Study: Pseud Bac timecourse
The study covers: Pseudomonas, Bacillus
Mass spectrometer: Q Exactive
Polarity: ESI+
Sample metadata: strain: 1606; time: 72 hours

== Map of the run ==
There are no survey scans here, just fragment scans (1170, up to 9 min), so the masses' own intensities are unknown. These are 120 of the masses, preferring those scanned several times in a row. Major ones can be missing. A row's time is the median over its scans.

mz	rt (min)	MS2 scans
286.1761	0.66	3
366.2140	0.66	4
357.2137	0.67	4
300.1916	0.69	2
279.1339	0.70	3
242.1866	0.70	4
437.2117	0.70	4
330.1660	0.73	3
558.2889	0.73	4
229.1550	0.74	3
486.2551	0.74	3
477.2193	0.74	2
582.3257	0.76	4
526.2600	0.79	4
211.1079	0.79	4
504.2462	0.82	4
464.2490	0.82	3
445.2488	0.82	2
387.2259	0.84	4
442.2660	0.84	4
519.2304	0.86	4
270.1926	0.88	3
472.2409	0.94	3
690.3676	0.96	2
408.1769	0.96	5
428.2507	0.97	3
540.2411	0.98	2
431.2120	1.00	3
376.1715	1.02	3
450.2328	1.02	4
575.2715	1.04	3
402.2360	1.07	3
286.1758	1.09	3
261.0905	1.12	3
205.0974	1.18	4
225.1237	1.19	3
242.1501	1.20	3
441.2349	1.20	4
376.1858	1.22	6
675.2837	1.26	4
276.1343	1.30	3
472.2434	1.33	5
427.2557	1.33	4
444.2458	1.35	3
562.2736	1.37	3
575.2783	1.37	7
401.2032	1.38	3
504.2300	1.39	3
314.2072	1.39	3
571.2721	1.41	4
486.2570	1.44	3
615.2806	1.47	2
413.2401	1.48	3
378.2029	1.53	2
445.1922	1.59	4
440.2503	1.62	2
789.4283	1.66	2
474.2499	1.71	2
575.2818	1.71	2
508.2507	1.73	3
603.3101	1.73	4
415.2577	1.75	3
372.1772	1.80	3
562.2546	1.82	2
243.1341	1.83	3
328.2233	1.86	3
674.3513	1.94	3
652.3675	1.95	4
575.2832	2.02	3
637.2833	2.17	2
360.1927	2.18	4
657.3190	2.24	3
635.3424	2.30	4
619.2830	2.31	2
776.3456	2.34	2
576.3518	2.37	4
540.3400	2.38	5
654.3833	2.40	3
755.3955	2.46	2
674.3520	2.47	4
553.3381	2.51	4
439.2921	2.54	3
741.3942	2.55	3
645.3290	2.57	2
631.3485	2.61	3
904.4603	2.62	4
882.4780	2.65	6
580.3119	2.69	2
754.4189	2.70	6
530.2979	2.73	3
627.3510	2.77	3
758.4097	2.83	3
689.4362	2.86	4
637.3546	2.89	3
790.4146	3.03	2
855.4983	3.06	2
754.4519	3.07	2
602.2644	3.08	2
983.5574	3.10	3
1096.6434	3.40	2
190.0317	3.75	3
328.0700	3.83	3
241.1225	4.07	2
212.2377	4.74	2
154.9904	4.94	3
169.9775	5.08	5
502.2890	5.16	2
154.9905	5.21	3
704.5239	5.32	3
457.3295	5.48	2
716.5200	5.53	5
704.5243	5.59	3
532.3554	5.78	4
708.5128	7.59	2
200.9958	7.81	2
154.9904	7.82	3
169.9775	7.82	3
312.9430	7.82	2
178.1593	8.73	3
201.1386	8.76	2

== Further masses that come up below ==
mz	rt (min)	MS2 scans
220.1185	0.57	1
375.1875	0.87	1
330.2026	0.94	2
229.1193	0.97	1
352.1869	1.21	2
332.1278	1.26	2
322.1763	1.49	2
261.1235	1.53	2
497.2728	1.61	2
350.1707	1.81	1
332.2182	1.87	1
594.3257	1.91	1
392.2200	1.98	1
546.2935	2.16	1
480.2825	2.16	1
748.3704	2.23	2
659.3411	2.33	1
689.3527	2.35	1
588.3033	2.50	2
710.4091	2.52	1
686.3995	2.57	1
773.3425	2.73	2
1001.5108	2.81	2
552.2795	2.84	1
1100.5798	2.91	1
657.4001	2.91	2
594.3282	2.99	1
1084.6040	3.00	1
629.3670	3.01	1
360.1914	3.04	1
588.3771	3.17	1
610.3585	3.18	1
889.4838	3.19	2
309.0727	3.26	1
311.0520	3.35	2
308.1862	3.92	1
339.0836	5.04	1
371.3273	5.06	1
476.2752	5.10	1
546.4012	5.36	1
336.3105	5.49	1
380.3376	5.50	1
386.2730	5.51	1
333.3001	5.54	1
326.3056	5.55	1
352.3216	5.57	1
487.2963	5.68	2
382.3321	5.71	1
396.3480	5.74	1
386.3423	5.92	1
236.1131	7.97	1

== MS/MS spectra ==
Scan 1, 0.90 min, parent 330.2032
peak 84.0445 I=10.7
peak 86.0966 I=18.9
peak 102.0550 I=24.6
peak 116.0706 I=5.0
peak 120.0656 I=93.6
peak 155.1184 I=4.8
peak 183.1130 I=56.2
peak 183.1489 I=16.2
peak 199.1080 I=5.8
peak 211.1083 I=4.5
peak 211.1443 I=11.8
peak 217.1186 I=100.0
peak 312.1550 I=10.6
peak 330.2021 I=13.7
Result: [M+H]+ of C15H27N3O5; a weak lead is Ile-Pro-Thr, CCC(C)C(N)C(=O)N1CCCC1C(=O)NC(C(=O)O)C(C)O or something close to it. Confidence 0.52.
Peak formulas, by exact mass: m/z 84.0445 C4H6NO+; m/z 86.0966 C5H12N+; m/z 102.0550 C4H8NO2+; m/z 116.0706 C5H10NO2+; m/z 120.0656 C4H10NO3+; m/z 155.1184 C8H15N2O+ (C7H13NO4 lost); m/z 183.1130 C9H15N2O2+ (C6H13NO3 lost); m/z 183.1489 C10H19N2O+ (C5H9NO4 lost); m/z 199.1080 C9H15N2O3+ (C6H13NO2 lost); m/z 211.1083 C10H15N2O3+ (C5H13NO2 lost); m/z 211.1443 C11H19N2O2+ (C4H9NO3 lost); m/z 217.1186 C9H17N2O4+ (C6H11NO lost); m/z 330.2021 C15H28N3O5+ (precursor)
Ranked candidates for C15H27N3O5 [M+H]+: Ile-Pro-Thr, CCC(C)C(N)C(=O)N1CCCC1C(=O)NC(C(=O)O)C(C)O (0.23); Leu-Pro-Thr, CC(C)CC(N)C(=O)N1CCCC1C(=O)NC(C(=O)O)C(C)O (0.09); other (0.68)

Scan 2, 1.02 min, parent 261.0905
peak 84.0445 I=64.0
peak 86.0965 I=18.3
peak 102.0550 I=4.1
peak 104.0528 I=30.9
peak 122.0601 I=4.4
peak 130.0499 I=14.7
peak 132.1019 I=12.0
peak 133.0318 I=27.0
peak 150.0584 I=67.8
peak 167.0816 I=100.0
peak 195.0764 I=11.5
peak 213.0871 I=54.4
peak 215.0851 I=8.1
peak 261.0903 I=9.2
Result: [M+H]+, C10H16N2O4S, C(=O)(NC(CCSC)C(=O)O)C1CCC(=O)N1, PyroGlu-Met [level 2]. Class: Carboxylic acids and derivatives.
Peak formulas, by exact mass: m/z 84.0445 C4H6NO+ (piece *C1CCC(=O)N1); m/z 86.0965 C5H12N+ (C5H5NO4S lost); m/z 102.0550 C4H8NO2+ (C6H9NO2S lost); m/z 104.0528 C4H10NS+ (C6H7NO4 lost); m/z 122.0601 C7H8NO+ (C3H9NO3S lost); m/z 130.0499 C5H8NO3+ (C5H9NOS lost); m/z 132.1019 C6H14NO2+ (C4H3NO2S lost); m/z 133.0318 C5H9O2S+ (piece *C(CCSC)C(=O)O); m/z 150.0584 C5H12NO2S+ (piece *NC(CCSC)C(=O)O); m/z 167.0816 C8H11N2O2+ (C2H6O2S lost); m/z 195.0764 C9H11N2O3+; m/z 213.0871 C9H13N2O4+ (CH4S lost); m/z 215.0851 C9H15N2O2S+ (CH2O2 lost); m/z 261.0903 C10H17N2O4S+ (precursor)

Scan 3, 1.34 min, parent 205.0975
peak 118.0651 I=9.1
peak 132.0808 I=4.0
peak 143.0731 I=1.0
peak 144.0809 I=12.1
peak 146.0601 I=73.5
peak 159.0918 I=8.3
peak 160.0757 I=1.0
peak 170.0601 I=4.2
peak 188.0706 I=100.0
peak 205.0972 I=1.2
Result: Tryptophan, C11H12N2O2, [M+H]+, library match (level 2). SMILES NC(Cc1c[nH]c2ccccc12)C(=O)O The isomer O=C(O)CNCc1c[nH]c2ccccc12 fits about as well. Class: Indoles and derivatives.
Peak formulas, by exact mass: m/z 118.0651 C8H8N+ (C3H5NO2 lost); m/z 132.0808 C9H10N+ (C2H3NO2 lost); m/z 144.0809 C10H10N+ (CH3NO2 lost); m/z 146.0601 C9H8NO+ (C2H5NO lost); m/z 159.0918 C10H11N2+ (CH2O2 lost); m/z 160.0757 C10H10NO+ (CH3NO lost); m/z 170.0601 C11H8NO+ (H2O + NH3 lost); m/z 188.0706 C11H10NO2+ (NH3 lost); m/z 205.0972 C11H13N2O2+ (precursor)

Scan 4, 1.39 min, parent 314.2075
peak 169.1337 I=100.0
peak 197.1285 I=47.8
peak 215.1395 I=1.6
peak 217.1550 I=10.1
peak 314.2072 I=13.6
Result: Likely Pro-Val-Val, CC(C)C(NC(=O)C(NC(=O)C1CCCN1)C(C)C)C(=O)O or a close isomer (C15H27N3O4, [M+H]+). Confidence 0.79. Likely class: Polypeptides.
Peak formulas, by exact mass: m/z 169.1337 C9H17N2O+ (C6H11NO3 lost); m/z 197.1285 C10H17N2O2+ (C5H11NO2 lost); m/z 217.1550 C10H21N2O3+ (C5H7NO lost); m/z 314.2072 C15H28N3O4+ (precursor)

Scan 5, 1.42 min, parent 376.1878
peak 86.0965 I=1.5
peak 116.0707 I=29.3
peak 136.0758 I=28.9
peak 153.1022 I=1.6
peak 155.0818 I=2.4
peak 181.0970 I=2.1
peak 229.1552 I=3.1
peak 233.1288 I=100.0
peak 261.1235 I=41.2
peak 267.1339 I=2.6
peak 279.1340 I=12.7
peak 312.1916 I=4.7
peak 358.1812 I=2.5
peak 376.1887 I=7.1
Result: Likely Pro-Tyr-Pro, O=C(NC(Cc1ccc(O)cc1)C(=O)N1CCCC1C(=O)O)C1CCCN1 or a close isomer (C19H25N3O5, [M+H]+). Confidence 0.73.
Peak formulas, by exact mass: m/z 116.0707 C5H10NO2+; m/z 136.0758 C8H10NO+; m/z 233.1288 C13H17N2O2+ (C6H9NO3 lost); m/z 261.1235 C14H17N2O3+ (C5H9NO2 lost); m/z 279.1340 C14H19N2O4+ (C5H7NO lost); m/z 376.1887 C19H26N3O5+ (precursor)

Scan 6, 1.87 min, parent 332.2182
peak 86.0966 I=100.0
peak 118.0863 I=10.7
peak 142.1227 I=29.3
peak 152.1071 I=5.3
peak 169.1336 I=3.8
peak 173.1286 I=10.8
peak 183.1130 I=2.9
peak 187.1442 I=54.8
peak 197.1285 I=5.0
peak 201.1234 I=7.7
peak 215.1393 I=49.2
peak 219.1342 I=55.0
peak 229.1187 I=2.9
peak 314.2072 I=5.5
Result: [M+H]+ of C15H29N3O5; a weak lead is Ile-Thr-Val, CCC(C)C(N)C(=O)NC(C(=O)NC(C(=O)O)C(C)C)C(C)O or something close to it. Confidence 0.52. Likely class: Polypeptides.
Peak formulas, by exact mass: m/z 86.0966 C5H12N+; m/z 118.0863 C5H12NO2+; m/z 142.1227 C8H16NO+ (C7H14N2O4 lost); m/z 152.1071 C9H14NO+ (C6H16N2O4 lost); m/z 173.1286 C8H17N2O2+ (C7H13NO3 lost); m/z 187.1442 C9H19N2O2+ (C6H11NO3 lost); m/z 197.1285 C10H17N2O2+ (C5H13NO3 lost); m/z 201.1234 C9H17N2O3+ (C6H13NO2 lost); m/z 215.1393 C10H19N2O3+ (C5H11NO2 lost); m/z 219.1342 C9H19N2O4+ (C6H11NO lost); m/z 314.2072 C15H28N3O4+ (H2O lost)
Ranked candidates for C15H29N3O5 [M+H]+: Ile-Thr-Val, CCC(C)C(N)C(=O)NC(C(=O)NC(C(=O)O)C(C)C)C(C)O (0.41); Leu-Thr-Val, CC(C)CC(N)C(=O)NC(C(=O)NC(C(=O)O)C(C)C)C(C)O (0.07); other (0.52)

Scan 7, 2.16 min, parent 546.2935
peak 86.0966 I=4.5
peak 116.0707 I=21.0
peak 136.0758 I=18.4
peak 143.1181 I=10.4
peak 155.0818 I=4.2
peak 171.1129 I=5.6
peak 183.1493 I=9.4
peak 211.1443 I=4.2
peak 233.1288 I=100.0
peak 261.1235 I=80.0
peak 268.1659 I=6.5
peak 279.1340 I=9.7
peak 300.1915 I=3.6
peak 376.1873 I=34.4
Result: [M+H]+ of C27H39N5O7; a weak lead is CC(N)C(=O)NC(C(=O)N1CCCC1C(=O)NC(Cc1ccc(O)cc1)C(=O)N1CCCC1C(=O)O)C(C)C or something close to it. Confidence 0.62. Likely class: Polypeptides.
Peak formulas, by exact mass: m/z 86.0966 C5H12N+; m/z 116.0707 C5H10NO2+; m/z 136.0758 C8H10NO+; m/z 143.1181 C7H15N2O+; m/z 155.0818 C7H11N2O2+; m/z 171.1129 C8H15N2O2+; m/z 183.1493 C10H19N2O+; m/z 211.1443 C11H19N2O2+; m/z 233.1288 C13H17N2O2+; m/z 261.1235 C14H17N2O3+; m/z 268.1659 C13H22N3O3+; m/z 279.1340 C14H19N2O4+; m/z 376.1873 C19H26N3O5+ (C8H14N2O2 lost)

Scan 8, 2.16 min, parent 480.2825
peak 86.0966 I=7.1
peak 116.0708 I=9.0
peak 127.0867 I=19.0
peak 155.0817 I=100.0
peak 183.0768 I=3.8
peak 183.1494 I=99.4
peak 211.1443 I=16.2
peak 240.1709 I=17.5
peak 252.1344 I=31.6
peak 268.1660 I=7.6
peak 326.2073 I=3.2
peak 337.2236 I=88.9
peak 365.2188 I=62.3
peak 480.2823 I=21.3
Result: [M+H]+ of C23H37N5O6; a weak lead is CCC(C)C(NC(=O)C1CCCN1C(=O)CNC(=O)C1CCCN1)C(=O)N1CCCC1C(=O)O or something close to it. Confidence 0.57. Likely class: Polypeptides.
Peak formulas, by exact mass: m/z 86.0966 C5H12N+; m/z 116.0708 C5H10NO2+; m/z 127.0867 C6H11N2O+; m/z 155.0817 C7H11N2O2+; m/z 183.1494 C10H19N2O+; m/z 211.1443 C11H19N2O2+; m/z 240.1709 C12H22N3O2+; m/z 252.1344 C12H18N3O3+; m/z 268.1660 C13H22N3O3+; m/z 337.2236 C17H29N4O3+ (C6H9NO3 lost); m/z 365.2188 C18H29N4O4+ (C5H9NO2 lost); m/z 480.2823 C23H38N5O6+ (precursor)

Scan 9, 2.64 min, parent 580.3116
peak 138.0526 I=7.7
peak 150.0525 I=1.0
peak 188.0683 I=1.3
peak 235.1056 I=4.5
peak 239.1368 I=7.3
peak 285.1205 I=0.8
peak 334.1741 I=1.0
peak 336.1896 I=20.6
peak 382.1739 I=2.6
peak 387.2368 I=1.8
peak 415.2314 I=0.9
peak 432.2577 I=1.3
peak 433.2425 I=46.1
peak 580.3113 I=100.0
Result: Likely CC(C)C(N)C(=O)NC(C(=O)N1CCCC1C(=O)N1CCCC1C(=O)NC(Cc1ccccc1)C(=O)O)C(C)C or a close isomer (C29H43N5O6, [M+Na]+). Confidence 0.78. Likely class: Polypeptides.
Peak formulas, by exact mass: m/z 138.0526 C5H9NNaO2+; m/z 235.1056 C10H16N2NaO3+; m/z 239.1368 C10H20N2NaO3+; m/z 433.2425 C20H34N4NaO5+ (C9H9NO lost); m/z 580.3113 C29H43N5NaO6+ (precursor)

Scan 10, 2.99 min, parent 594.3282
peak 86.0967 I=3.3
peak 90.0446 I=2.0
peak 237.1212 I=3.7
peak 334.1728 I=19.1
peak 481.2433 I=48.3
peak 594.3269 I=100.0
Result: [M+Na]+ of C30H45N5O6; a weak lead is CC(C)CC(NC(=O)C(Cc1ccccc1)NC(=O)C1CCCN1C(=O)C1CCCN1C(=O)C(N)C(C)C)C(=O)O or something close to it. Confidence 0.52. Likely class: Polypeptides.
Peak formulas, by exact mass: m/z 86.0967 C5H12N+; m/z 237.1212 C10H18N2NaO3+; m/z 594.3269 C30H45N5NaO6+ (precursor)
Ranked candidates for C30H45N5O6 [M+Na]+: CC(C)CC(NC(=O)C(Cc1ccccc1)NC(=O)C1CCCN1C(=O)C1CCCN1C(=O)C(N)C(C)C)C(=O)O (0.37); CCC(C)C(NC(=O)C(Cc1ccccc1)NC(=O)C1CCCN1C(=O)C1CCCN1C(=O)C(N)C(C)C)C(=O)O (in silico) (0.07); other (0.56)

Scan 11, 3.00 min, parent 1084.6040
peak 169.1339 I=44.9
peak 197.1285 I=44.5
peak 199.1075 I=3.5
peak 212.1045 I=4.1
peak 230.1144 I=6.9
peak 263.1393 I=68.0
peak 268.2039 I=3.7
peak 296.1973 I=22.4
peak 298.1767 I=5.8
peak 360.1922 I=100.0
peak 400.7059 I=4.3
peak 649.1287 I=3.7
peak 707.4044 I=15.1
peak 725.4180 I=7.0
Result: [M+H]+ of C52H81N11O14; a weak lead is CC(C)C(NC(=O)C(NC(=O)C1CCCN1C(=O)C(NC(=O)C(CCC(N)=O)NC(=O)C(N)C(C)O)C(C)O)C(C)C)C(=O)NC(C(=O)N1CCCC1C(=O)N1CCCC1C(=O)NC(Cc1ccccc1)C(=O)O)C(C)C or something close to it. Confidence 0.51. Likely class: Carboxylic acids and derivatives.
Peak formulas, by exact mass: m/z 169.1339 C9H17N2O+; m/z 197.1285 C10H17N2O2+; m/z 263.1393 C14H19N2O3+; m/z 296.1973 C15H26N3O3+
Ranked candidates for C52H81N11O14 [M+H]+: CC(C)C(NC(=O)C(NC(=O)C1CCCN1C(=O)C(NC(=O)C(CCC(N)=O)NC(=O)C(N)C(C)O)C(C)O)C(C)C)C(=O)NC(C(=O)N1CCCC1C(=O)N1CCCC1C(=O)NC(Cc1ccccc1)C(=O)O)C(C)C (0.35); other (0.65)

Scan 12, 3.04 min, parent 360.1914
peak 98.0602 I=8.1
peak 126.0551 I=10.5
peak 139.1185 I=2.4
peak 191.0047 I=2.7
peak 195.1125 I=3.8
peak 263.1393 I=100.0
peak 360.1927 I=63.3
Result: [M+H]+ of C19H25N3O4; a weak lead is Pro-Pro-Phe, O=C(O)C(Cc1ccccc1)NC(=O)C1CCCN1C(=O)C1CCCN1 or something close to it. Confidence 0.52. Likely class: Polypeptides.
Peak formulas, by exact mass: m/z 98.0602 C5H8NO+; m/z 126.0551 C6H8NO2+; m/z 263.1393 C14H19N2O3+ (C5H7NO lost); m/z 360.1927 C19H26N3O4+ (precursor)
Ranked candidates for C19H25N3O4 [M+H]+: Pro-Pro-Phe, O=C(O)C(Cc1ccccc1)NC(=O)C1CCCN1C(=O)C1CCCN1 (0.33); Pro-Phe-Pro, O=C(NC(Cc1ccccc1)C(=O)N1CCCC1C(=O)O)C1CCCN1 (0.09); other (0.58)

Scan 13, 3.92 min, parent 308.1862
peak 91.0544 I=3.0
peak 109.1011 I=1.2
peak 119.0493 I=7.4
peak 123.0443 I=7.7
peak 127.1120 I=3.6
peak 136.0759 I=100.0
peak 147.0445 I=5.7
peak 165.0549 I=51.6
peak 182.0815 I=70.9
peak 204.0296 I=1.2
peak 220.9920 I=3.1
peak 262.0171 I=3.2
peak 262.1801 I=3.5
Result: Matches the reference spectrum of Tyr-C8:0. Formula C17H25NO4, ion [M+H]+, structure CCCCCCCC(=O)NC(Cc1ccc(O)cc1)C(=O)O. Belongs to Organic acids and derivatives / Carboxylic acids and derivatives.
Peak formulas, by exact mass: m/z 91.0544 C7H7+ benzyl/tropylium; m/z 109.1011 C8H13+ (C9H13NO4 lost); m/z 119.0493 C8H7O+ (C9H19NO3 lost); m/z 123.0443 C7H7O2+ (C10H19NO2 lost); m/z 127.1120 C8H15O+ (piece *C(=O)CCCCCCC); m/z 136.0759 C8H10NO+ tyrosine immonium; m/z 147.0445 C9H7O2+ (C8H19NO2 lost); m/z 165.0549 C9H9O3+ (piece *C(Cc1ccc(O)cc1)C(=O)O); m/z 182.0815 C9H12NO3+ (piece *NC(Cc1ccc(O)cc1)C(=O)O); m/z 262.1801 C16H24NO2+ (CH2O2 lost)

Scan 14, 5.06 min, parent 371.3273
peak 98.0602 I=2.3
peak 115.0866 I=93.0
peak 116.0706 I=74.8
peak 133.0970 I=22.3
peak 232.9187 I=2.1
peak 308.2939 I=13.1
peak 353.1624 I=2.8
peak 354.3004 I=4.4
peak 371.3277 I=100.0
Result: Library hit: Ornithine-C16:0; C21H42N2O3; [M+H]+; CCCCCCCCCCCCCCCC(=O)NC(CCCN)C(=O)O. Chain isomers are possible.
Peak formulas, by exact mass: m/z 98.0602 C5H8NO+; m/z 115.0866 C5H11N2O+; m/z 116.0706 C5H10NO2+; m/z 133.0970 C5H13N2O2+; m/z 308.2939 C20H38NO+ (CH5NO2 lost); m/z 354.3004 C21H40NO3+ (NH3 lost); m/z 371.3277 C21H43N2O3+ (precursor)

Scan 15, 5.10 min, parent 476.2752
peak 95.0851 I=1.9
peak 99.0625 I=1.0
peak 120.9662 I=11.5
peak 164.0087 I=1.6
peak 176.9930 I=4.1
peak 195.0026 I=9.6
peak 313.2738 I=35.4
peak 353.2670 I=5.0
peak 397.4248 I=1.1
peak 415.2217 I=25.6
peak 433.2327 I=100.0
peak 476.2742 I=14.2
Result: C21H44NO7P, seen as [M+Na]+: LPE 16:0. Compound class: lysophosphatidylethanolamine.
Peak formulas, by exact mass: m/z 164.0087 C2H8NNaO4P+; m/z 176.9930 C3H7NaO5P+; m/z 195.0026 C3H9NaO6P+; m/z 313.2738 C19H37O3+ (C2H7NNaO4P lost); m/z 353.2670 C19H38NaO4+ (C2H6NO3P lost); m/z 415.2217 C19H37NaO6P+ (C2H7NO lost); m/z 433.2327 C19H39NaO7P+ (C2H5N lost); m/z 476.2742 C21H44NNaO7P+ (precursor)

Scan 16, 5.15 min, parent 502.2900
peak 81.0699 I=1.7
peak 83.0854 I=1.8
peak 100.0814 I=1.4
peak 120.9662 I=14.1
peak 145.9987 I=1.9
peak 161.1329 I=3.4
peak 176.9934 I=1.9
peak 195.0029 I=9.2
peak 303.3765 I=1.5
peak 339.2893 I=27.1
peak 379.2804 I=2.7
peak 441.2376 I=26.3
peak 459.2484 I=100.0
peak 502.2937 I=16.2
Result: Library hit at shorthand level: LPE 18:1 | C23H46NO7P | [M+Na]+.
Peak formulas, by exact mass: m/z 145.9987 C2H6NNaO3P+; m/z 176.9934 C3H7NaO5P+; m/z 195.0029 C3H9NaO6P+; m/z 339.2893 C21H39O3+ (C2H7NNaO4P lost); m/z 379.2804 C21H40NaO4+ (C2H6NO3P lost); m/z 441.2376 C21H39NaO6P+ (C2H7NO lost); m/z 459.2484 C21H41NaO7P+ (C2H5N lost); m/z 502.2937 C23H46NNaO7P+ (precursor)

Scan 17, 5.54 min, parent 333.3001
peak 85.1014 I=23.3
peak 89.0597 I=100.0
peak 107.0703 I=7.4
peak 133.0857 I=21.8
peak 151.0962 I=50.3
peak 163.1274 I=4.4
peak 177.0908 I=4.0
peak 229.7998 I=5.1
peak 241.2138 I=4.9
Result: [M+H]+ of C19H40O4; a weak lead is 2-[2-(2-tridecoxyethoxy)ethoxy]ethanol, CCCCCCCCCCCCCOCCOCCOCCO or something close to it. Confidence 0.61.
Peak formulas, by exact mass: m/z 85.1014 C6H13+; m/z 107.0703 C4H11O3+; m/z 151.0962 C6H15O4+ (C13H26 lost)

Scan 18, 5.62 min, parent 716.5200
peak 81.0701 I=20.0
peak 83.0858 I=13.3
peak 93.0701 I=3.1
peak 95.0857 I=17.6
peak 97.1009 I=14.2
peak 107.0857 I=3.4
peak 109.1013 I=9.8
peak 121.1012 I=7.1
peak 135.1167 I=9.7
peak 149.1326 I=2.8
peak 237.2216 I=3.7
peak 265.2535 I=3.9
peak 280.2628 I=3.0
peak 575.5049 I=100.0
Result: Lipid: PE 34:2 (C39H74NO8P, [M+H]+). Only the total of carbons and double bonds is known.
Peak formulas, by exact mass: m/z 81.0701 C6H9+; m/z 83.0858 C6H11+; m/z 95.0857 C7H11+; m/z 97.1009 C7H13+; m/z 109.1013 C8H13+; m/z 121.1012 C9H13+; m/z 135.1167 C10H15+; m/z 575.5049 C37H67O4+ (C2H8NO4P lost)

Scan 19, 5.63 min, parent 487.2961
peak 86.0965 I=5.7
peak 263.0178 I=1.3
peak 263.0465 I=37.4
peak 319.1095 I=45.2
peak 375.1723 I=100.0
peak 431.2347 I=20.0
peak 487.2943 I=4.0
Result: [M+H]+ of C29H43O4P; best candidate, uncertain: CC(C)(C)c1cc2c(c(C(C)(C)C)c1)OP(=O)(O)Oc1c(cc(C(C)(C)C)cc1C(C)(C)C)C2. Confidence 0.54. Likely class: Organic phosphoric acids and derivatives.
Peak formulas, by exact mass: m/z 263.0465 C13H12O4P+; m/z 319.1095 C17H20O4P+ (C12H24 lost); m/z 375.1723 C21H28O4P+ (C8H16 lost); m/z 431.2347 C25H36O4P+ (C4H8 lost); m/z 487.2943 C29H44O4P+ (precursor)
Ranked candidates for C29H43O4P [M+H]+: CC(C)(C)c1cc2c(c(C(C)(C)C)c1)OP(=O)(O)Oc1c(cc(C(C)(C)C)cc1C(C)(C)C)C2 (0.54); CC(C)(C)c1ccc2c(C(C)(C)C)c1Cc1c(C(C)(C)C)ccc(c1C(C)(C)C)OP(=O)(O)O2 (0.04); COP1(=O)Oc2c(cc(C(C)(C)C)cc2C(C)(C)C)-c2cc(C(C)(C)C)cc(C(C)(C)C)c2O1 (0.04); CC(C)(C)c1cc2c(c(C(C)(C)C)c1)Cc1c(cc(C(C)(C)C)cc1C(C)(C)C)OP(=O)(O)O2 (0.04); other (0.34)

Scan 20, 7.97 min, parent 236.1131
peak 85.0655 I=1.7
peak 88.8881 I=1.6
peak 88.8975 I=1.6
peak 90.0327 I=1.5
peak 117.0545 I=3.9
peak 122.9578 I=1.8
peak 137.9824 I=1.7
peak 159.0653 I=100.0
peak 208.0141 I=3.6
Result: [M+NH4]+ of C9H14O6; best candidate, uncertain: triacetin, CC(=O)OCC(COC(C)=O)OC(C)=O. Confidence 0.61.
Peak formulas, by exact mass: m/z 159.0653 C7H11O4+ (C2H7NO2 lost)
Ranked candidates for C9H14O6 [M+NH4]+: triacetin, CC(=O)OCC(COC(C)=O)OC(C)=O (0.61); other (0.39)

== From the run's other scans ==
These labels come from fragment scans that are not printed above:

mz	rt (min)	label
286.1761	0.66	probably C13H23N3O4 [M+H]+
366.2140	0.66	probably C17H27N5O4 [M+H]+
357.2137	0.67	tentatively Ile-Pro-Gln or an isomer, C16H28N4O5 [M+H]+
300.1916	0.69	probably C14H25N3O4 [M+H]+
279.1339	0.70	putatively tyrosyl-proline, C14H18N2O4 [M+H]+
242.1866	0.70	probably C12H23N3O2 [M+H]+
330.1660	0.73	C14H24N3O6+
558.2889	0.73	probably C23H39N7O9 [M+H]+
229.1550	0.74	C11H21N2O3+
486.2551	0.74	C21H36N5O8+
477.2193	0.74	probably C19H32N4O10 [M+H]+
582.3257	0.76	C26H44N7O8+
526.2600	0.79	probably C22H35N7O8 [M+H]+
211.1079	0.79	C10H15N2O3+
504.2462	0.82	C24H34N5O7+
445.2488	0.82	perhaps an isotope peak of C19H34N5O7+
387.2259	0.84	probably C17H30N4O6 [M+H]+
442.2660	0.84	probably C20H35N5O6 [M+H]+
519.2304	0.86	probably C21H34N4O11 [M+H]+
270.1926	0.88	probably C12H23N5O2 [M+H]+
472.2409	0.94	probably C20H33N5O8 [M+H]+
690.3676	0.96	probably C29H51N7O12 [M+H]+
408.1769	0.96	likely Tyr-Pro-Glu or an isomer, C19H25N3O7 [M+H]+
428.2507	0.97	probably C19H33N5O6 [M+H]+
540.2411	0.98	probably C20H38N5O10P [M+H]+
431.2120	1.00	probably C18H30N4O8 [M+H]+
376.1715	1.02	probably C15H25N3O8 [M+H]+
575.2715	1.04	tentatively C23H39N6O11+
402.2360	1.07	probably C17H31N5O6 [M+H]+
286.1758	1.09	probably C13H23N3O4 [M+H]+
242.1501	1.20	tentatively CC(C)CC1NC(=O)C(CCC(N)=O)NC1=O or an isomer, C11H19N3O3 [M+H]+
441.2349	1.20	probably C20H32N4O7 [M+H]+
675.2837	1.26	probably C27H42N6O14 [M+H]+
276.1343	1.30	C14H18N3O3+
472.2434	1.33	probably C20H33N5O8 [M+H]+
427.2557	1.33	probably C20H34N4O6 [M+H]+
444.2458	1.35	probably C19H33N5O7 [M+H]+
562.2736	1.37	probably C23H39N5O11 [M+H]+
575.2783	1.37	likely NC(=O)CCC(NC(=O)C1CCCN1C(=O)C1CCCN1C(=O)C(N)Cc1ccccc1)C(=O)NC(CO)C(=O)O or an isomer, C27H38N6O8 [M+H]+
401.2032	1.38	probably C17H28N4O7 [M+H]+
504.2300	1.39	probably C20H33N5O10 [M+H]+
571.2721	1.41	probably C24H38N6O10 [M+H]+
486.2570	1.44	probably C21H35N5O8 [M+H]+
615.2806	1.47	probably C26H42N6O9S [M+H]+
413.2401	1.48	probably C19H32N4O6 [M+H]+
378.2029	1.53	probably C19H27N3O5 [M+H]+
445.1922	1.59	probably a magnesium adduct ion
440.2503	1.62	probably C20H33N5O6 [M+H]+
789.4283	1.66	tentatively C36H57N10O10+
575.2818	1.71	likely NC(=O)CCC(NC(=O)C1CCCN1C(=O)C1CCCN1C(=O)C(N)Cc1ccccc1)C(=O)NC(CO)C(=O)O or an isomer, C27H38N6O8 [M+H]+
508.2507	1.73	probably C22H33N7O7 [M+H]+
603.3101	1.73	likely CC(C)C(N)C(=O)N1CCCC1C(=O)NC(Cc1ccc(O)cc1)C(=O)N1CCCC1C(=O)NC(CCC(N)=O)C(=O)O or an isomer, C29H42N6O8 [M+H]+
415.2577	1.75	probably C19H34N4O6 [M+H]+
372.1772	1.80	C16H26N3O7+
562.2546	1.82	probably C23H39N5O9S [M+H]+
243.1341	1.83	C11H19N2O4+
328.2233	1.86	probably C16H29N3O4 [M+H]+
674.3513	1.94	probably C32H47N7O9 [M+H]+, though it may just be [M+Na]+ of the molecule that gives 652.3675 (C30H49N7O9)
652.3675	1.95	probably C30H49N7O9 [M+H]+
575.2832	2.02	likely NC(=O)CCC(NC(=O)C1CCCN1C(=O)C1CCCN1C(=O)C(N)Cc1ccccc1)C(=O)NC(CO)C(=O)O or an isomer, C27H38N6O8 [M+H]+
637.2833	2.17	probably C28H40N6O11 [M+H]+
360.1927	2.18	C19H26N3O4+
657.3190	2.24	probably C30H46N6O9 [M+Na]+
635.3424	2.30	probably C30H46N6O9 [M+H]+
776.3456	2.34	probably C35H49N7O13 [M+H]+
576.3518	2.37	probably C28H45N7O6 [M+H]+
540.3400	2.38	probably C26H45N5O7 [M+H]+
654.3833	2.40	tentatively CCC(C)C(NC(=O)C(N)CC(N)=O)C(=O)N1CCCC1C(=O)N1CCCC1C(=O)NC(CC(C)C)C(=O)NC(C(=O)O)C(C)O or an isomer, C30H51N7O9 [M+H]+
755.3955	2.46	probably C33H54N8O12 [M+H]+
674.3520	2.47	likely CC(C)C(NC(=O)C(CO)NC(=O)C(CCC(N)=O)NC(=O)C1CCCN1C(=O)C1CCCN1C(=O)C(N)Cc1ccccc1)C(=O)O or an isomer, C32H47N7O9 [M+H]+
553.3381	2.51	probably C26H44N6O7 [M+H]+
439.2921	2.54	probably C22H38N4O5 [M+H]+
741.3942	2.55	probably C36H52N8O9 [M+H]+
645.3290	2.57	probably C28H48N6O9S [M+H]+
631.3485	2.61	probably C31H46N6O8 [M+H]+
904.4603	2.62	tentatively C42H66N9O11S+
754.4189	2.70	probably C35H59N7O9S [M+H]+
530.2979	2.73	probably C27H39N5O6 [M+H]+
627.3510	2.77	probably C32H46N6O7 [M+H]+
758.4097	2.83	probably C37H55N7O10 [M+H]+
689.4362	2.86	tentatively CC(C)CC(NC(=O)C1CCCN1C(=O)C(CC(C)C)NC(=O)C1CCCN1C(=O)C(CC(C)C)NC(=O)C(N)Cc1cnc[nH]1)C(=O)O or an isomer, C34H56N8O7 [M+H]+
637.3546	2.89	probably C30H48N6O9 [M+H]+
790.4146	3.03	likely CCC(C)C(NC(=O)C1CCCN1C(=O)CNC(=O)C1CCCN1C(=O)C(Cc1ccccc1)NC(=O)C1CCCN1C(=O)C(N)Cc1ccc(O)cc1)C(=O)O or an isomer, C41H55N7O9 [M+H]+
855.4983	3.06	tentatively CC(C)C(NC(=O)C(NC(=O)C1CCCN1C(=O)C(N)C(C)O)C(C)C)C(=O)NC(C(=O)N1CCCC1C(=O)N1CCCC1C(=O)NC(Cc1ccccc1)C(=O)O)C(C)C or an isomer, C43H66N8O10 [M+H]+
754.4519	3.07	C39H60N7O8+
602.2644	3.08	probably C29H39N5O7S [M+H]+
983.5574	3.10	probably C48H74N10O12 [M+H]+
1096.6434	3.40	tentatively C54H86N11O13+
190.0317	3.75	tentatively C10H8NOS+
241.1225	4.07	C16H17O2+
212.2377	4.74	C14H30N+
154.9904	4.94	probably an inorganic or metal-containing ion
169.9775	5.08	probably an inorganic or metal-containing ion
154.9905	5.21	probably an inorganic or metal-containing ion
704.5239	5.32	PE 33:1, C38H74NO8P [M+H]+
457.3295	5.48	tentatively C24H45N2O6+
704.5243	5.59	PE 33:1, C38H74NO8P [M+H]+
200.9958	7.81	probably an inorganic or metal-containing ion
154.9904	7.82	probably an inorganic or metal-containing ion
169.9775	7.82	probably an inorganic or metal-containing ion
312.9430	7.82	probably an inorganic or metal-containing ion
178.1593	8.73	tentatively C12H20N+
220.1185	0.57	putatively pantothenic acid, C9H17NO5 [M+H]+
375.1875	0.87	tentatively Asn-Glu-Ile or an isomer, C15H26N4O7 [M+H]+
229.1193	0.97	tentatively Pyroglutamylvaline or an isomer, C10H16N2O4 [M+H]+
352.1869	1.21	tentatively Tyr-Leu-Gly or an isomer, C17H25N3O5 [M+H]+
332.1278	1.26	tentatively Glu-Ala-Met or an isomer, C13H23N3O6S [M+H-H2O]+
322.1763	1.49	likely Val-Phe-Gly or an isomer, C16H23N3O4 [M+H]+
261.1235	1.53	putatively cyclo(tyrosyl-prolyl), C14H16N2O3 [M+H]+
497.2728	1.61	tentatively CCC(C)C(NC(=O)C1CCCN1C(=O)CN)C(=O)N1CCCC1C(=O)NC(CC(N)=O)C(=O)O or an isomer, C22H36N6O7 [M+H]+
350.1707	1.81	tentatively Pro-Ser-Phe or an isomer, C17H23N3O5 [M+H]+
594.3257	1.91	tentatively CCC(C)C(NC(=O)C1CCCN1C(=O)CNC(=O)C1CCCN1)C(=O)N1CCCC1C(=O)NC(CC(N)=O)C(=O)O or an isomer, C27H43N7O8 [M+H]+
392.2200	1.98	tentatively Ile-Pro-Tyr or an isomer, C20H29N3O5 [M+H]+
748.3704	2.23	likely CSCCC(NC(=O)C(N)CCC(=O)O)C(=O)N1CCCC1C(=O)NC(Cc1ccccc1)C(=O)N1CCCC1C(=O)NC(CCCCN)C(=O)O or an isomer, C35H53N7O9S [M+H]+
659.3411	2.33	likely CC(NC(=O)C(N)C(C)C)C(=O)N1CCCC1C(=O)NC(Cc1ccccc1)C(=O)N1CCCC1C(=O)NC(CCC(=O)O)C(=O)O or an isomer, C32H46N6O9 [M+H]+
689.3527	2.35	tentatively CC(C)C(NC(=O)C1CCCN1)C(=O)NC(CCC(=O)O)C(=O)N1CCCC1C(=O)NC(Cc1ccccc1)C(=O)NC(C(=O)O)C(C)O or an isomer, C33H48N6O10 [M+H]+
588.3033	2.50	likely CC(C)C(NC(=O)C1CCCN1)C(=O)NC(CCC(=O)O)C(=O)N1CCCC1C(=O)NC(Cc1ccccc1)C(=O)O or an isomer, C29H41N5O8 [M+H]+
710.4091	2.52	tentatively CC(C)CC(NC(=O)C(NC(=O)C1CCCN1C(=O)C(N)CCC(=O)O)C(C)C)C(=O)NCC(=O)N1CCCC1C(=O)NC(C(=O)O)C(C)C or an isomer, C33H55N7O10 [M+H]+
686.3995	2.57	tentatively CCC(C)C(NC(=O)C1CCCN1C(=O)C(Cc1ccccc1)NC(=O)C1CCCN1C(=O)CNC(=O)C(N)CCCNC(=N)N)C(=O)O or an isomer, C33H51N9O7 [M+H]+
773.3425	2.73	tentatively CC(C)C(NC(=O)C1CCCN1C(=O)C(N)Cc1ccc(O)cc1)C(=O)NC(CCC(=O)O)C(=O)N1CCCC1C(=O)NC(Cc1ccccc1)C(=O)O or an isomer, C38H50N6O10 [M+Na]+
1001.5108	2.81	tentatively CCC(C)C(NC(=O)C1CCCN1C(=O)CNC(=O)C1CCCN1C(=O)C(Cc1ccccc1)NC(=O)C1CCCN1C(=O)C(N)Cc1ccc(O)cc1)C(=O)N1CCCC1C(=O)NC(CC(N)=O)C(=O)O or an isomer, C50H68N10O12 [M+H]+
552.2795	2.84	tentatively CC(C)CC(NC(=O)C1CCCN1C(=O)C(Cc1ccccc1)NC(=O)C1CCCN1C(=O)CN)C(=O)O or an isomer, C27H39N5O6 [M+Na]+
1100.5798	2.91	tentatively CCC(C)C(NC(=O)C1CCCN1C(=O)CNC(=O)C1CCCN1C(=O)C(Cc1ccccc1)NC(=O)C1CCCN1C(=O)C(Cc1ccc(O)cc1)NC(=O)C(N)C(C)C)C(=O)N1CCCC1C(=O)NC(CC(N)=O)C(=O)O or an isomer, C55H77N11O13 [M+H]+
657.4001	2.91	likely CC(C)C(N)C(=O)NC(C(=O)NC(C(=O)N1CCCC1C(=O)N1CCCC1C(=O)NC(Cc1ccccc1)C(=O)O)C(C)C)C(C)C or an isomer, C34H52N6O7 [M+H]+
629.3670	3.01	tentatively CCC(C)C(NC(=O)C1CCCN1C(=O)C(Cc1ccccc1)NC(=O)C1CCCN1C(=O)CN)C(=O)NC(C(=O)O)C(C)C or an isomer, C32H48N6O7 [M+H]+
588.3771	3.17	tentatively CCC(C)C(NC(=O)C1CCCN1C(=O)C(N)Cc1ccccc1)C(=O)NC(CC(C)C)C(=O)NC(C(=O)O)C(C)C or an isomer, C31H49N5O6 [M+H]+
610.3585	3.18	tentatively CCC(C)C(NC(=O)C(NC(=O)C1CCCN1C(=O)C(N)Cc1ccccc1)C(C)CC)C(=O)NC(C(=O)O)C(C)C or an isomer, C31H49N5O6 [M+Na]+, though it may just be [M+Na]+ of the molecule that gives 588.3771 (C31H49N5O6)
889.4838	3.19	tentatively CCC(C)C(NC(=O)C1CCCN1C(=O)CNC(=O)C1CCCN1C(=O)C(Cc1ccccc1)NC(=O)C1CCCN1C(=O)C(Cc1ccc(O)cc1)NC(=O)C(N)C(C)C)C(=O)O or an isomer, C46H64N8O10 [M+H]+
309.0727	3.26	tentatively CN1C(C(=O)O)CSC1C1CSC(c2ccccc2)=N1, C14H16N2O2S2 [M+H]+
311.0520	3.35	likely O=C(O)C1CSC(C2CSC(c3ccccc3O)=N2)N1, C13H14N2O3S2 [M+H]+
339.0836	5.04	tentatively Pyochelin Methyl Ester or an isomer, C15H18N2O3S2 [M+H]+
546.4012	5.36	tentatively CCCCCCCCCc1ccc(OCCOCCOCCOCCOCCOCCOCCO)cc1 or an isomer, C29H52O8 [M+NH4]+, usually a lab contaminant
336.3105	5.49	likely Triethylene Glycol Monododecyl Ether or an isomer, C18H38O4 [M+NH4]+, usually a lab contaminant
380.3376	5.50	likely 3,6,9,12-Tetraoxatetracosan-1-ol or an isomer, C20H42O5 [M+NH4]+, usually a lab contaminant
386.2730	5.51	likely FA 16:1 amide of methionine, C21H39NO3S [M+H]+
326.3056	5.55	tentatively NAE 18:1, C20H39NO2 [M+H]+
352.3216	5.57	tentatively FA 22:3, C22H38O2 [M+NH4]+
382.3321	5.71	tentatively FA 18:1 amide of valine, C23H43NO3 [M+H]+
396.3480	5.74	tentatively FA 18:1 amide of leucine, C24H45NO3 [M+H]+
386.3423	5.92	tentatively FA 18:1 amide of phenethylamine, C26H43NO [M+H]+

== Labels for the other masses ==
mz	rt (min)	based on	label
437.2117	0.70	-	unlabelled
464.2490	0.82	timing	probably [M+Na]+ of the molecule that gives 442.2660 (C20H35N5O6)
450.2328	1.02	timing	probably [M+Na]+ of the molecule that gives 428.2507 (C19H33N5O6)
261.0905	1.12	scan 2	putatively PyroGlu-Met, C10H16N2O4S [M+H]+
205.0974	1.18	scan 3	putatively Tryptophan or an isomer, C11H12N2O2 [M+H]+
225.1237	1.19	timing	probably [M+H-NH3]+ of the molecule that gives 242.1501 (tentatively CC(C)CC1NC(=O)C(CCC(N)=O)NC1=O or an isomer)
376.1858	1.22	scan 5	likely Pro-Tyr-Pro or an isomer, C19H25N3O5 [M+H]+
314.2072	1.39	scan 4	likely Pro-Val-Val or an isomer, C15H27N3O4 [M+H]+
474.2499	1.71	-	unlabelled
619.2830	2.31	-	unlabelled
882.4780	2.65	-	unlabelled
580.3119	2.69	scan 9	likely CC(C)C(N)C(=O)NC(C(=O)N1CCCC1C(=O)N1CCCC1C(=O)NC(Cc1ccccc1)C(=O)O)C(C)C or an isomer, C29H43N5O6 [M+Na]+
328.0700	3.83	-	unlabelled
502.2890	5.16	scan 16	putatively LPE 18:1, C23H46NO7P [M+Na]+
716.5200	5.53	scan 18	PE 34:2, C39H74NO8P [M+H]+
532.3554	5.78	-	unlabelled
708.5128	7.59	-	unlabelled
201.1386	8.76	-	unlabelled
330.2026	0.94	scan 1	tentatively Ile-Pro-Thr or an isomer, C15H27N3O5 [M+H]+
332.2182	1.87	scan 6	tentatively Ile-Thr-Val or an isomer, C15H29N3O5 [M+H]+
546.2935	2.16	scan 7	tentatively CC(N)C(=O)NC(C(=O)N1CCCC1C(=O)NC(Cc1ccc(O)cc1)C(=O)N1CCCC1C(=O)O)C(C)C or an isomer, C27H39N5O7 [M+H]+
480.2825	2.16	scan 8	tentatively CCC(C)C(NC(=O)C1CCCN1C(=O)CNC(=O)C1CCCN1)C(=O)N1CCCC1C(=O)O or an isomer, C23H37N5O6 [M+H]+
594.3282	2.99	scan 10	tentatively CC(C)CC(NC(=O)C(Cc1ccccc1)NC(=O)C1CCCN1C(=O)C1CCCN1C(=O)C(N)C(C)C)C(=O)O or an isomer, C30H45N5O6 [M+Na]+
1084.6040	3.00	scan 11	tentatively CC(C)C(NC(=O)C(NC(=O)C1CCCN1C(=O)C(NC(=O)C(CCC(N)=O)NC(=O)C(N)C(C)O)C(C)O)C(C)C)C(=O)NC(C(=O)N1CCCC1C(=O)N1CCCC1C(=O)NC(Cc1ccccc1)C(=O)O)C(C)C or an isomer, C52H81N11O14 [M+H]+
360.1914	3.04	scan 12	tentatively Pro-Pro-Phe or an isomer, C19H25N3O4 [M+H]+
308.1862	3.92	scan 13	putatively Tyr-C8:0, C17H25NO4 [M+H]+
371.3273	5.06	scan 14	putatively Ornithine-C16:0 or an isomer, C21H42N2O3 [M+H]+
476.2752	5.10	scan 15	putatively LPE 16:0, C21H44NO7P [M+Na]+
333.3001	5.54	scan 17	tentatively 2-[2-(2-tridecoxyethoxy)ethoxy]ethanol or an isomer, C19H40O4 [M+H]+, usually a lab contaminant
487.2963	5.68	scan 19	tentatively CC(C)(C)c1cc2c(c(C(C)(C)C)c1)OP(=O)(O)Oc1c(cc(C(C)(C)C)cc1C(C)(C)C)C2, C29H43O4P [M+H]+, usually a lab contaminant
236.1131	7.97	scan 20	tentatively triacetin, C9H14O6 [M+NH4]+

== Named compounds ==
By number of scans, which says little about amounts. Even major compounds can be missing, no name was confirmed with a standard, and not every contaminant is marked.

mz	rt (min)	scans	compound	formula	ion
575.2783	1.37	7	likely NC(=O)CCC(NC(=O)C1CCCN1C(=O)C1CCCN1C(=O)C(N)Cc1ccccc1)C(=O)NC(CO)C(=O)O or an isomer	C27H38N6O8	[M+H]+
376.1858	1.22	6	likely Pro-Tyr-Pro or an isomer	C19H25N3O5	[M+H]+
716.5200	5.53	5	PE 34:2	C39H74NO8P	[M+H]+
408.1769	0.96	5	likely Tyr-Pro-Glu or an isomer	C19H25N3O7	[M+H]+
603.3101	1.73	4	likely CC(C)C(N)C(=O)N1CCCC1C(=O)NC(Cc1ccc(O)cc1)C(=O)N1CCCC1C(=O)NC(CCC(N)=O)C(=O)O or an isomer	C29H42N6O8	[M+H]+
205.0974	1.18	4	putatively Tryptophan or an isomer	C11H12N2O2	[M+H]+
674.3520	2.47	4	likely CC(C)C(NC(=O)C(CO)NC(=O)C(CCC(N)=O)NC(=O)C1CCCN1C(=O)C1CCCN1C(=O)C(N)Cc1ccccc1)C(=O)O or an isomer	C32H47N7O9	[M+H]+
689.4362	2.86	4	tentatively CC(C)CC(NC(=O)C1CCCN1C(=O)C(CC(C)C)NC(=O)C1CCCN1C(=O)C(CC(C)C)NC(=O)C(N)Cc1cnc[nH]1)C(=O)O or an isomer	C34H56N8O7	[M+H]+
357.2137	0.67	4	tentatively Ile-Pro-Gln or an isomer	C16H28N4O5	[M+H]+
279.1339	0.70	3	putatively tyrosyl-proline	C14H18N2O4	[M+H]+
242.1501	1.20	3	tentatively CC(C)CC1NC(=O)C(CCC(N)=O)NC1=O or an isomer	C11H19N3O3	[M+H]+
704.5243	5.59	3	PE 33:1	C38H74NO8P	[M+H]+
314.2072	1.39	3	likely Pro-Val-Val or an isomer	C15H27N3O4	[M+H]+
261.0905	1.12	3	putatively PyroGlu-Met	C10H16N2O4S	[M+H]+
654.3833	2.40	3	tentatively CCC(C)C(NC(=O)C(N)CC(N)=O)C(=O)N1CCCC1C(=O)N1CCCC1C(=O)NC(CC(C)C)C(=O)NC(C(=O)O)C(C)O or an isomer	C30H51N7O9	[M+H]+
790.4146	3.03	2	likely CCC(C)C(NC(=O)C1CCCN1C(=O)CNC(=O)C1CCCN1C(=O)C(Cc1ccccc1)NC(=O)C1CCCN1C(=O)C(N)Cc1ccc(O)cc1)C(=O)O or an isomer	C41H55N7O9	[M+H]+
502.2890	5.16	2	putatively LPE 18:1	C23H46NO7P	[M+Na]+
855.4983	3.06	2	tentatively CC(C)C(NC(=O)C(NC(=O)C1CCCN1C(=O)C(N)C(C)O)C(C)C)C(=O)NC(C(=O)N1CCCC1C(=O)N1CCCC1C(=O)NC(Cc1ccccc1)C(=O)O)C(C)C or an isomer	C43H66N8O10	[M+H]+
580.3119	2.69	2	likely CC(C)C(N)C(=O)NC(C(=O)N1CCCC1C(=O)N1CCCC1C(=O)NC(Cc1ccccc1)C(=O)O)C(C)C or an isomer	C29H43N5O6	[M+Na]+
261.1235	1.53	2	putatively cyclo(tyrosyl-prolyl)	C14H16N2O3	[M+H]+
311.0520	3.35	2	likely O=C(O)C1CSC(C2CSC(c3ccccc3O)=N2)N1	C13H14N2O3S2	[M+H]+
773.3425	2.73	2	tentatively CC(C)C(NC(=O)C1CCCN1C(=O)C(N)Cc1ccc(O)cc1)C(=O)NC(CCC(=O)O)C(=O)N1CCCC1C(=O)NC(Cc1ccccc1)C(=O)O or an isomer	C38H50N6O10	[M+Na]+
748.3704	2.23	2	likely CSCCC(NC(=O)C(N)CCC(=O)O)C(=O)N1CCCC1C(=O)NC(Cc1ccccc1)C(=O)N1CCCC1C(=O)NC(CCCCN)C(=O)O or an isomer	C35H53N7O9S	[M+H]+
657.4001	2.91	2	likely CC(C)C(N)C(=O)NC(C(=O)NC(C(=O)N1CCCC1C(=O)N1CCCC1C(=O)NC(Cc1ccccc1)C(=O)O)C(C)C)C(C)C or an isomer	C34H52N6O7	[M+H]+
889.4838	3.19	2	tentatively CCC(C)C(NC(=O)C1CCCN1C(=O)CNC(=O)C1CCCN1C(=O)C(Cc1ccccc1)NC(=O)C1CCCN1C(=O)C(Cc1ccc(O)cc1)NC(=O)C(N)C(C)C)C(=O)O or an isomer	C46H64N8O10	[M+H]+
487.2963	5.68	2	tentatively CC(C)(C)c1cc2c(c(C(C)(C)C)c1)OP(=O)(O)Oc1c(cc(C(C)(C)C)cc1C(C)(C)C)C2, usually a lab contaminant	C29H43O4P	[M+H]+
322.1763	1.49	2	likely Val-Phe-Gly or an isomer	C16H23N3O4	[M+H]+
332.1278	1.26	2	tentatively Glu-Ala-Met or an isomer	C13H23N3O6S	[M+H-H2O]+
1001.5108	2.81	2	tentatively CCC(C)C(NC(=O)C1CCCN1C(=O)CNC(=O)C1CCCN1C(=O)C(Cc1ccccc1)NC(=O)C1CCCN1C(=O)C(N)Cc1ccc(O)cc1)C(=O)N1CCCC1C(=O)NC(CC(N)=O)C(=O)O or an isomer	C50H68N10O12	[M+H]+
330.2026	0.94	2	tentatively Ile-Pro-Thr or an isomer	C15H27N3O5	[M+H]+
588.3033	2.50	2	likely CC(C)C(NC(=O)C1CCCN1)C(=O)NC(CCC(=O)O)C(=O)N1CCCC1C(=O)NC(Cc1ccccc1)C(=O)O or an isomer	C29H41N5O8	[M+H]+
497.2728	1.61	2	tentatively CCC(C)C(NC(=O)C1CCCN1C(=O)CN)C(=O)N1CCCC1C(=O)NC(CC(N)=O)C(=O)O or an isomer	C22H36N6O7	[M+H]+
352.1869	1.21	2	tentatively Tyr-Leu-Gly or an isomer	C17H25N3O5	[M+H]+
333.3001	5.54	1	tentatively 2-[2-(2-tridecoxyethoxy)ethoxy]ethanol or an isomer, usually a lab contaminant	C19H40O4	[M+H]+
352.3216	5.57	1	tentatively FA 22:3	C22H38O2	[M+NH4]+
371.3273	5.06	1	putatively Ornithine-C16:0 or an isomer	C21H42N2O3	[M+H]+
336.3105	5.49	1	likely Triethylene Glycol Monododecyl Ether or an isomer, usually a lab contaminant	C18H38O4	[M+NH4]+
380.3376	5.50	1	likely 3,6,9,12-Tetraoxatetracosan-1-ol or an isomer, usually a lab contaminant	C20H42O5	[M+NH4]+
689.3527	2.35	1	tentatively CC(C)C(NC(=O)C1CCCN1)C(=O)NC(CCC(=O)O)C(=O)N1CCCC1C(=O)NC(Cc1ccccc1)C(=O)NC(C(=O)O)C(C)O or an isomer	C33H48N6O10	[M+H]+
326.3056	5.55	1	tentatively NAE 18:1	C20H39NO2	[M+H]+
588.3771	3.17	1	tentatively CCC(C)C(NC(=O)C1CCCN1C(=O)C(N)Cc1ccccc1)C(=O)NC(CC(C)C)C(=O)NC(C(=O)O)C(C)C or an isomer	C31H49N5O6	[M+H]+
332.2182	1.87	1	tentatively Ile-Thr-Val or an isomer	C15H29N3O5	[M+H]+
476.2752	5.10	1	putatively LPE 16:0	C21H44NO7P	[M+Na]+
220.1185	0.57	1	putatively pantothenic acid	C9H17NO5	[M+H]+
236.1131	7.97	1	tentatively triacetin	C9H14O6	[M+NH4]+
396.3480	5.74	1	tentatively FA 18:1 amide of leucine	C24H45NO3	[M+H]+
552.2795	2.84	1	tentatively CC(C)CC(NC(=O)C1CCCN1C(=O)C(Cc1ccccc1)NC(=O)C1CCCN1C(=O)CN)C(=O)O or an isomer	C27H39N5O6	[M+Na]+
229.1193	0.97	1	tentatively Pyroglutamylvaline or an isomer	C10H16N2O4	[M+H]+
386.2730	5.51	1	likely FA 16:1 amide of methionine	C21H39NO3S	[M+H]+
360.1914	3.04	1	tentatively Pro-Pro-Phe or an isomer	C19H25N3O4	[M+H]+
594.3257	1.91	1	tentatively CCC(C)C(NC(=O)C1CCCN1C(=O)CNC(=O)C1CCCN1)C(=O)N1CCCC1C(=O)NC(CC(N)=O)C(=O)O or an isomer	C27H43N7O8	[M+H]+
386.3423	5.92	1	tentatively FA 18:1 amide of phenethylamine	C26H43NO	[M+H]+
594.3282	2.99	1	tentatively CC(C)CC(NC(=O)C(Cc1ccccc1)NC(=O)C1CCCN1C(=O)C1CCCN1C(=O)C(N)C(C)C)C(=O)O or an isomer	C30H45N5O6	[M+Na]+
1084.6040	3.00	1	tentatively CC(C)C(NC(=O)C(NC(=O)C1CCCN1C(=O)C(NC(=O)C(CCC(N)=O)NC(=O)C(N)C(C)O)C(C)O)C(C)C)C(=O)NC(C(=O)N1CCCC1C(=O)N1CCCC1C(=O)NC(Cc1ccccc1)C(=O)O)C(C)C or an isomer	C52H81N11O14	[M+H]+
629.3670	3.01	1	tentatively CCC(C)C(NC(=O)C1CCCN1C(=O)C(Cc1ccccc1)NC(=O)C1CCCN1C(=O)CN)C(=O)NC(C(=O)O)C(C)C or an isomer	C32H48N6O7	[M+H]+
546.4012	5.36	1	tentatively CCCCCCCCCc1ccc(OCCOCCOCCOCCOCCOCCOCCO)cc1 or an isomer, usually a lab contaminant	C29H52O8	[M+NH4]+
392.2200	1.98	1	tentatively Ile-Pro-Tyr or an isomer	C20H29N3O5	[M+H]+
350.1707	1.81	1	tentatively Pro-Ser-Phe or an isomer	C17H23N3O5	[M+H]+
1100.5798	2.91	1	tentatively CCC(C)C(NC(=O)C1CCCN1C(=O)CNC(=O)C1CCCN1C(=O)C(Cc1ccccc1)NC(=O)C1CCCN1C(=O)C(Cc1ccc(O)cc1)NC(=O)C(N)C(C)C)C(=O)N1CCCC1C(=O)NC(CC(N)=O)C(=O)O or an isomer	C55H77N11O13	[M+H]+
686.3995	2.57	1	tentatively CCC(C)C(NC(=O)C1CCCN1C(=O)C(Cc1ccccc1)NC(=O)C1CCCN1C(=O)CNC(=O)C(N)CCCNC(=N)N)C(=O)O or an isomer	C33H51N9O7	[M+H]+
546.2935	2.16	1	tentatively CC(N)C(=O)NC(C(=O)N1CCCC1C(=O)NC(Cc1ccc(O)cc1)C(=O)N1CCCC1C(=O)O)C(C)C or an isomer	C27H39N5O7	[M+H]+
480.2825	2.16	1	tentatively CCC(C)C(NC(=O)C1CCCN1C(=O)CNC(=O)C1CCCN1)C(=O)N1CCCC1C(=O)O or an isomer	C23H37N5O6	[M+H]+
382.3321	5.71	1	tentatively FA 18:1 amide of valine	C23H43NO3	[M+H]+
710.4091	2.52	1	tentatively CC(C)CC(NC(=O)C(NC(=O)C1CCCN1C(=O)C(N)CCC(=O)O)C(C)C)C(=O)NCC(=O)N1CCCC1C(=O)NC(C(=O)O)C(C)C or an isomer	C33H55N7O10	[M+H]+
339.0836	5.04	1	tentatively Pyochelin Methyl Ester or an isomer	C15H18N2O3S2	[M+H]+
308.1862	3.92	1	putatively Tyr-C8:0	C17H25NO4	[M+H]+
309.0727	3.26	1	tentatively CN1C(C(=O)O)CSC1C1CSC(c2ccccc2)=N1	C14H16N2O2S2	[M+H]+
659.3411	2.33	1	likely CC(NC(=O)C(N)C(C)C)C(=O)N1CCCC1C(=O)NC(Cc1ccccc1)C(=O)N1CCCC1C(=O)NC(CCC(=O)O)C(=O)O or an isomer	C32H46N6O9	[M+H]+
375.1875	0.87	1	tentatively Asn-Glu-Ile or an isomer	C15H26N4O7	[M+H]+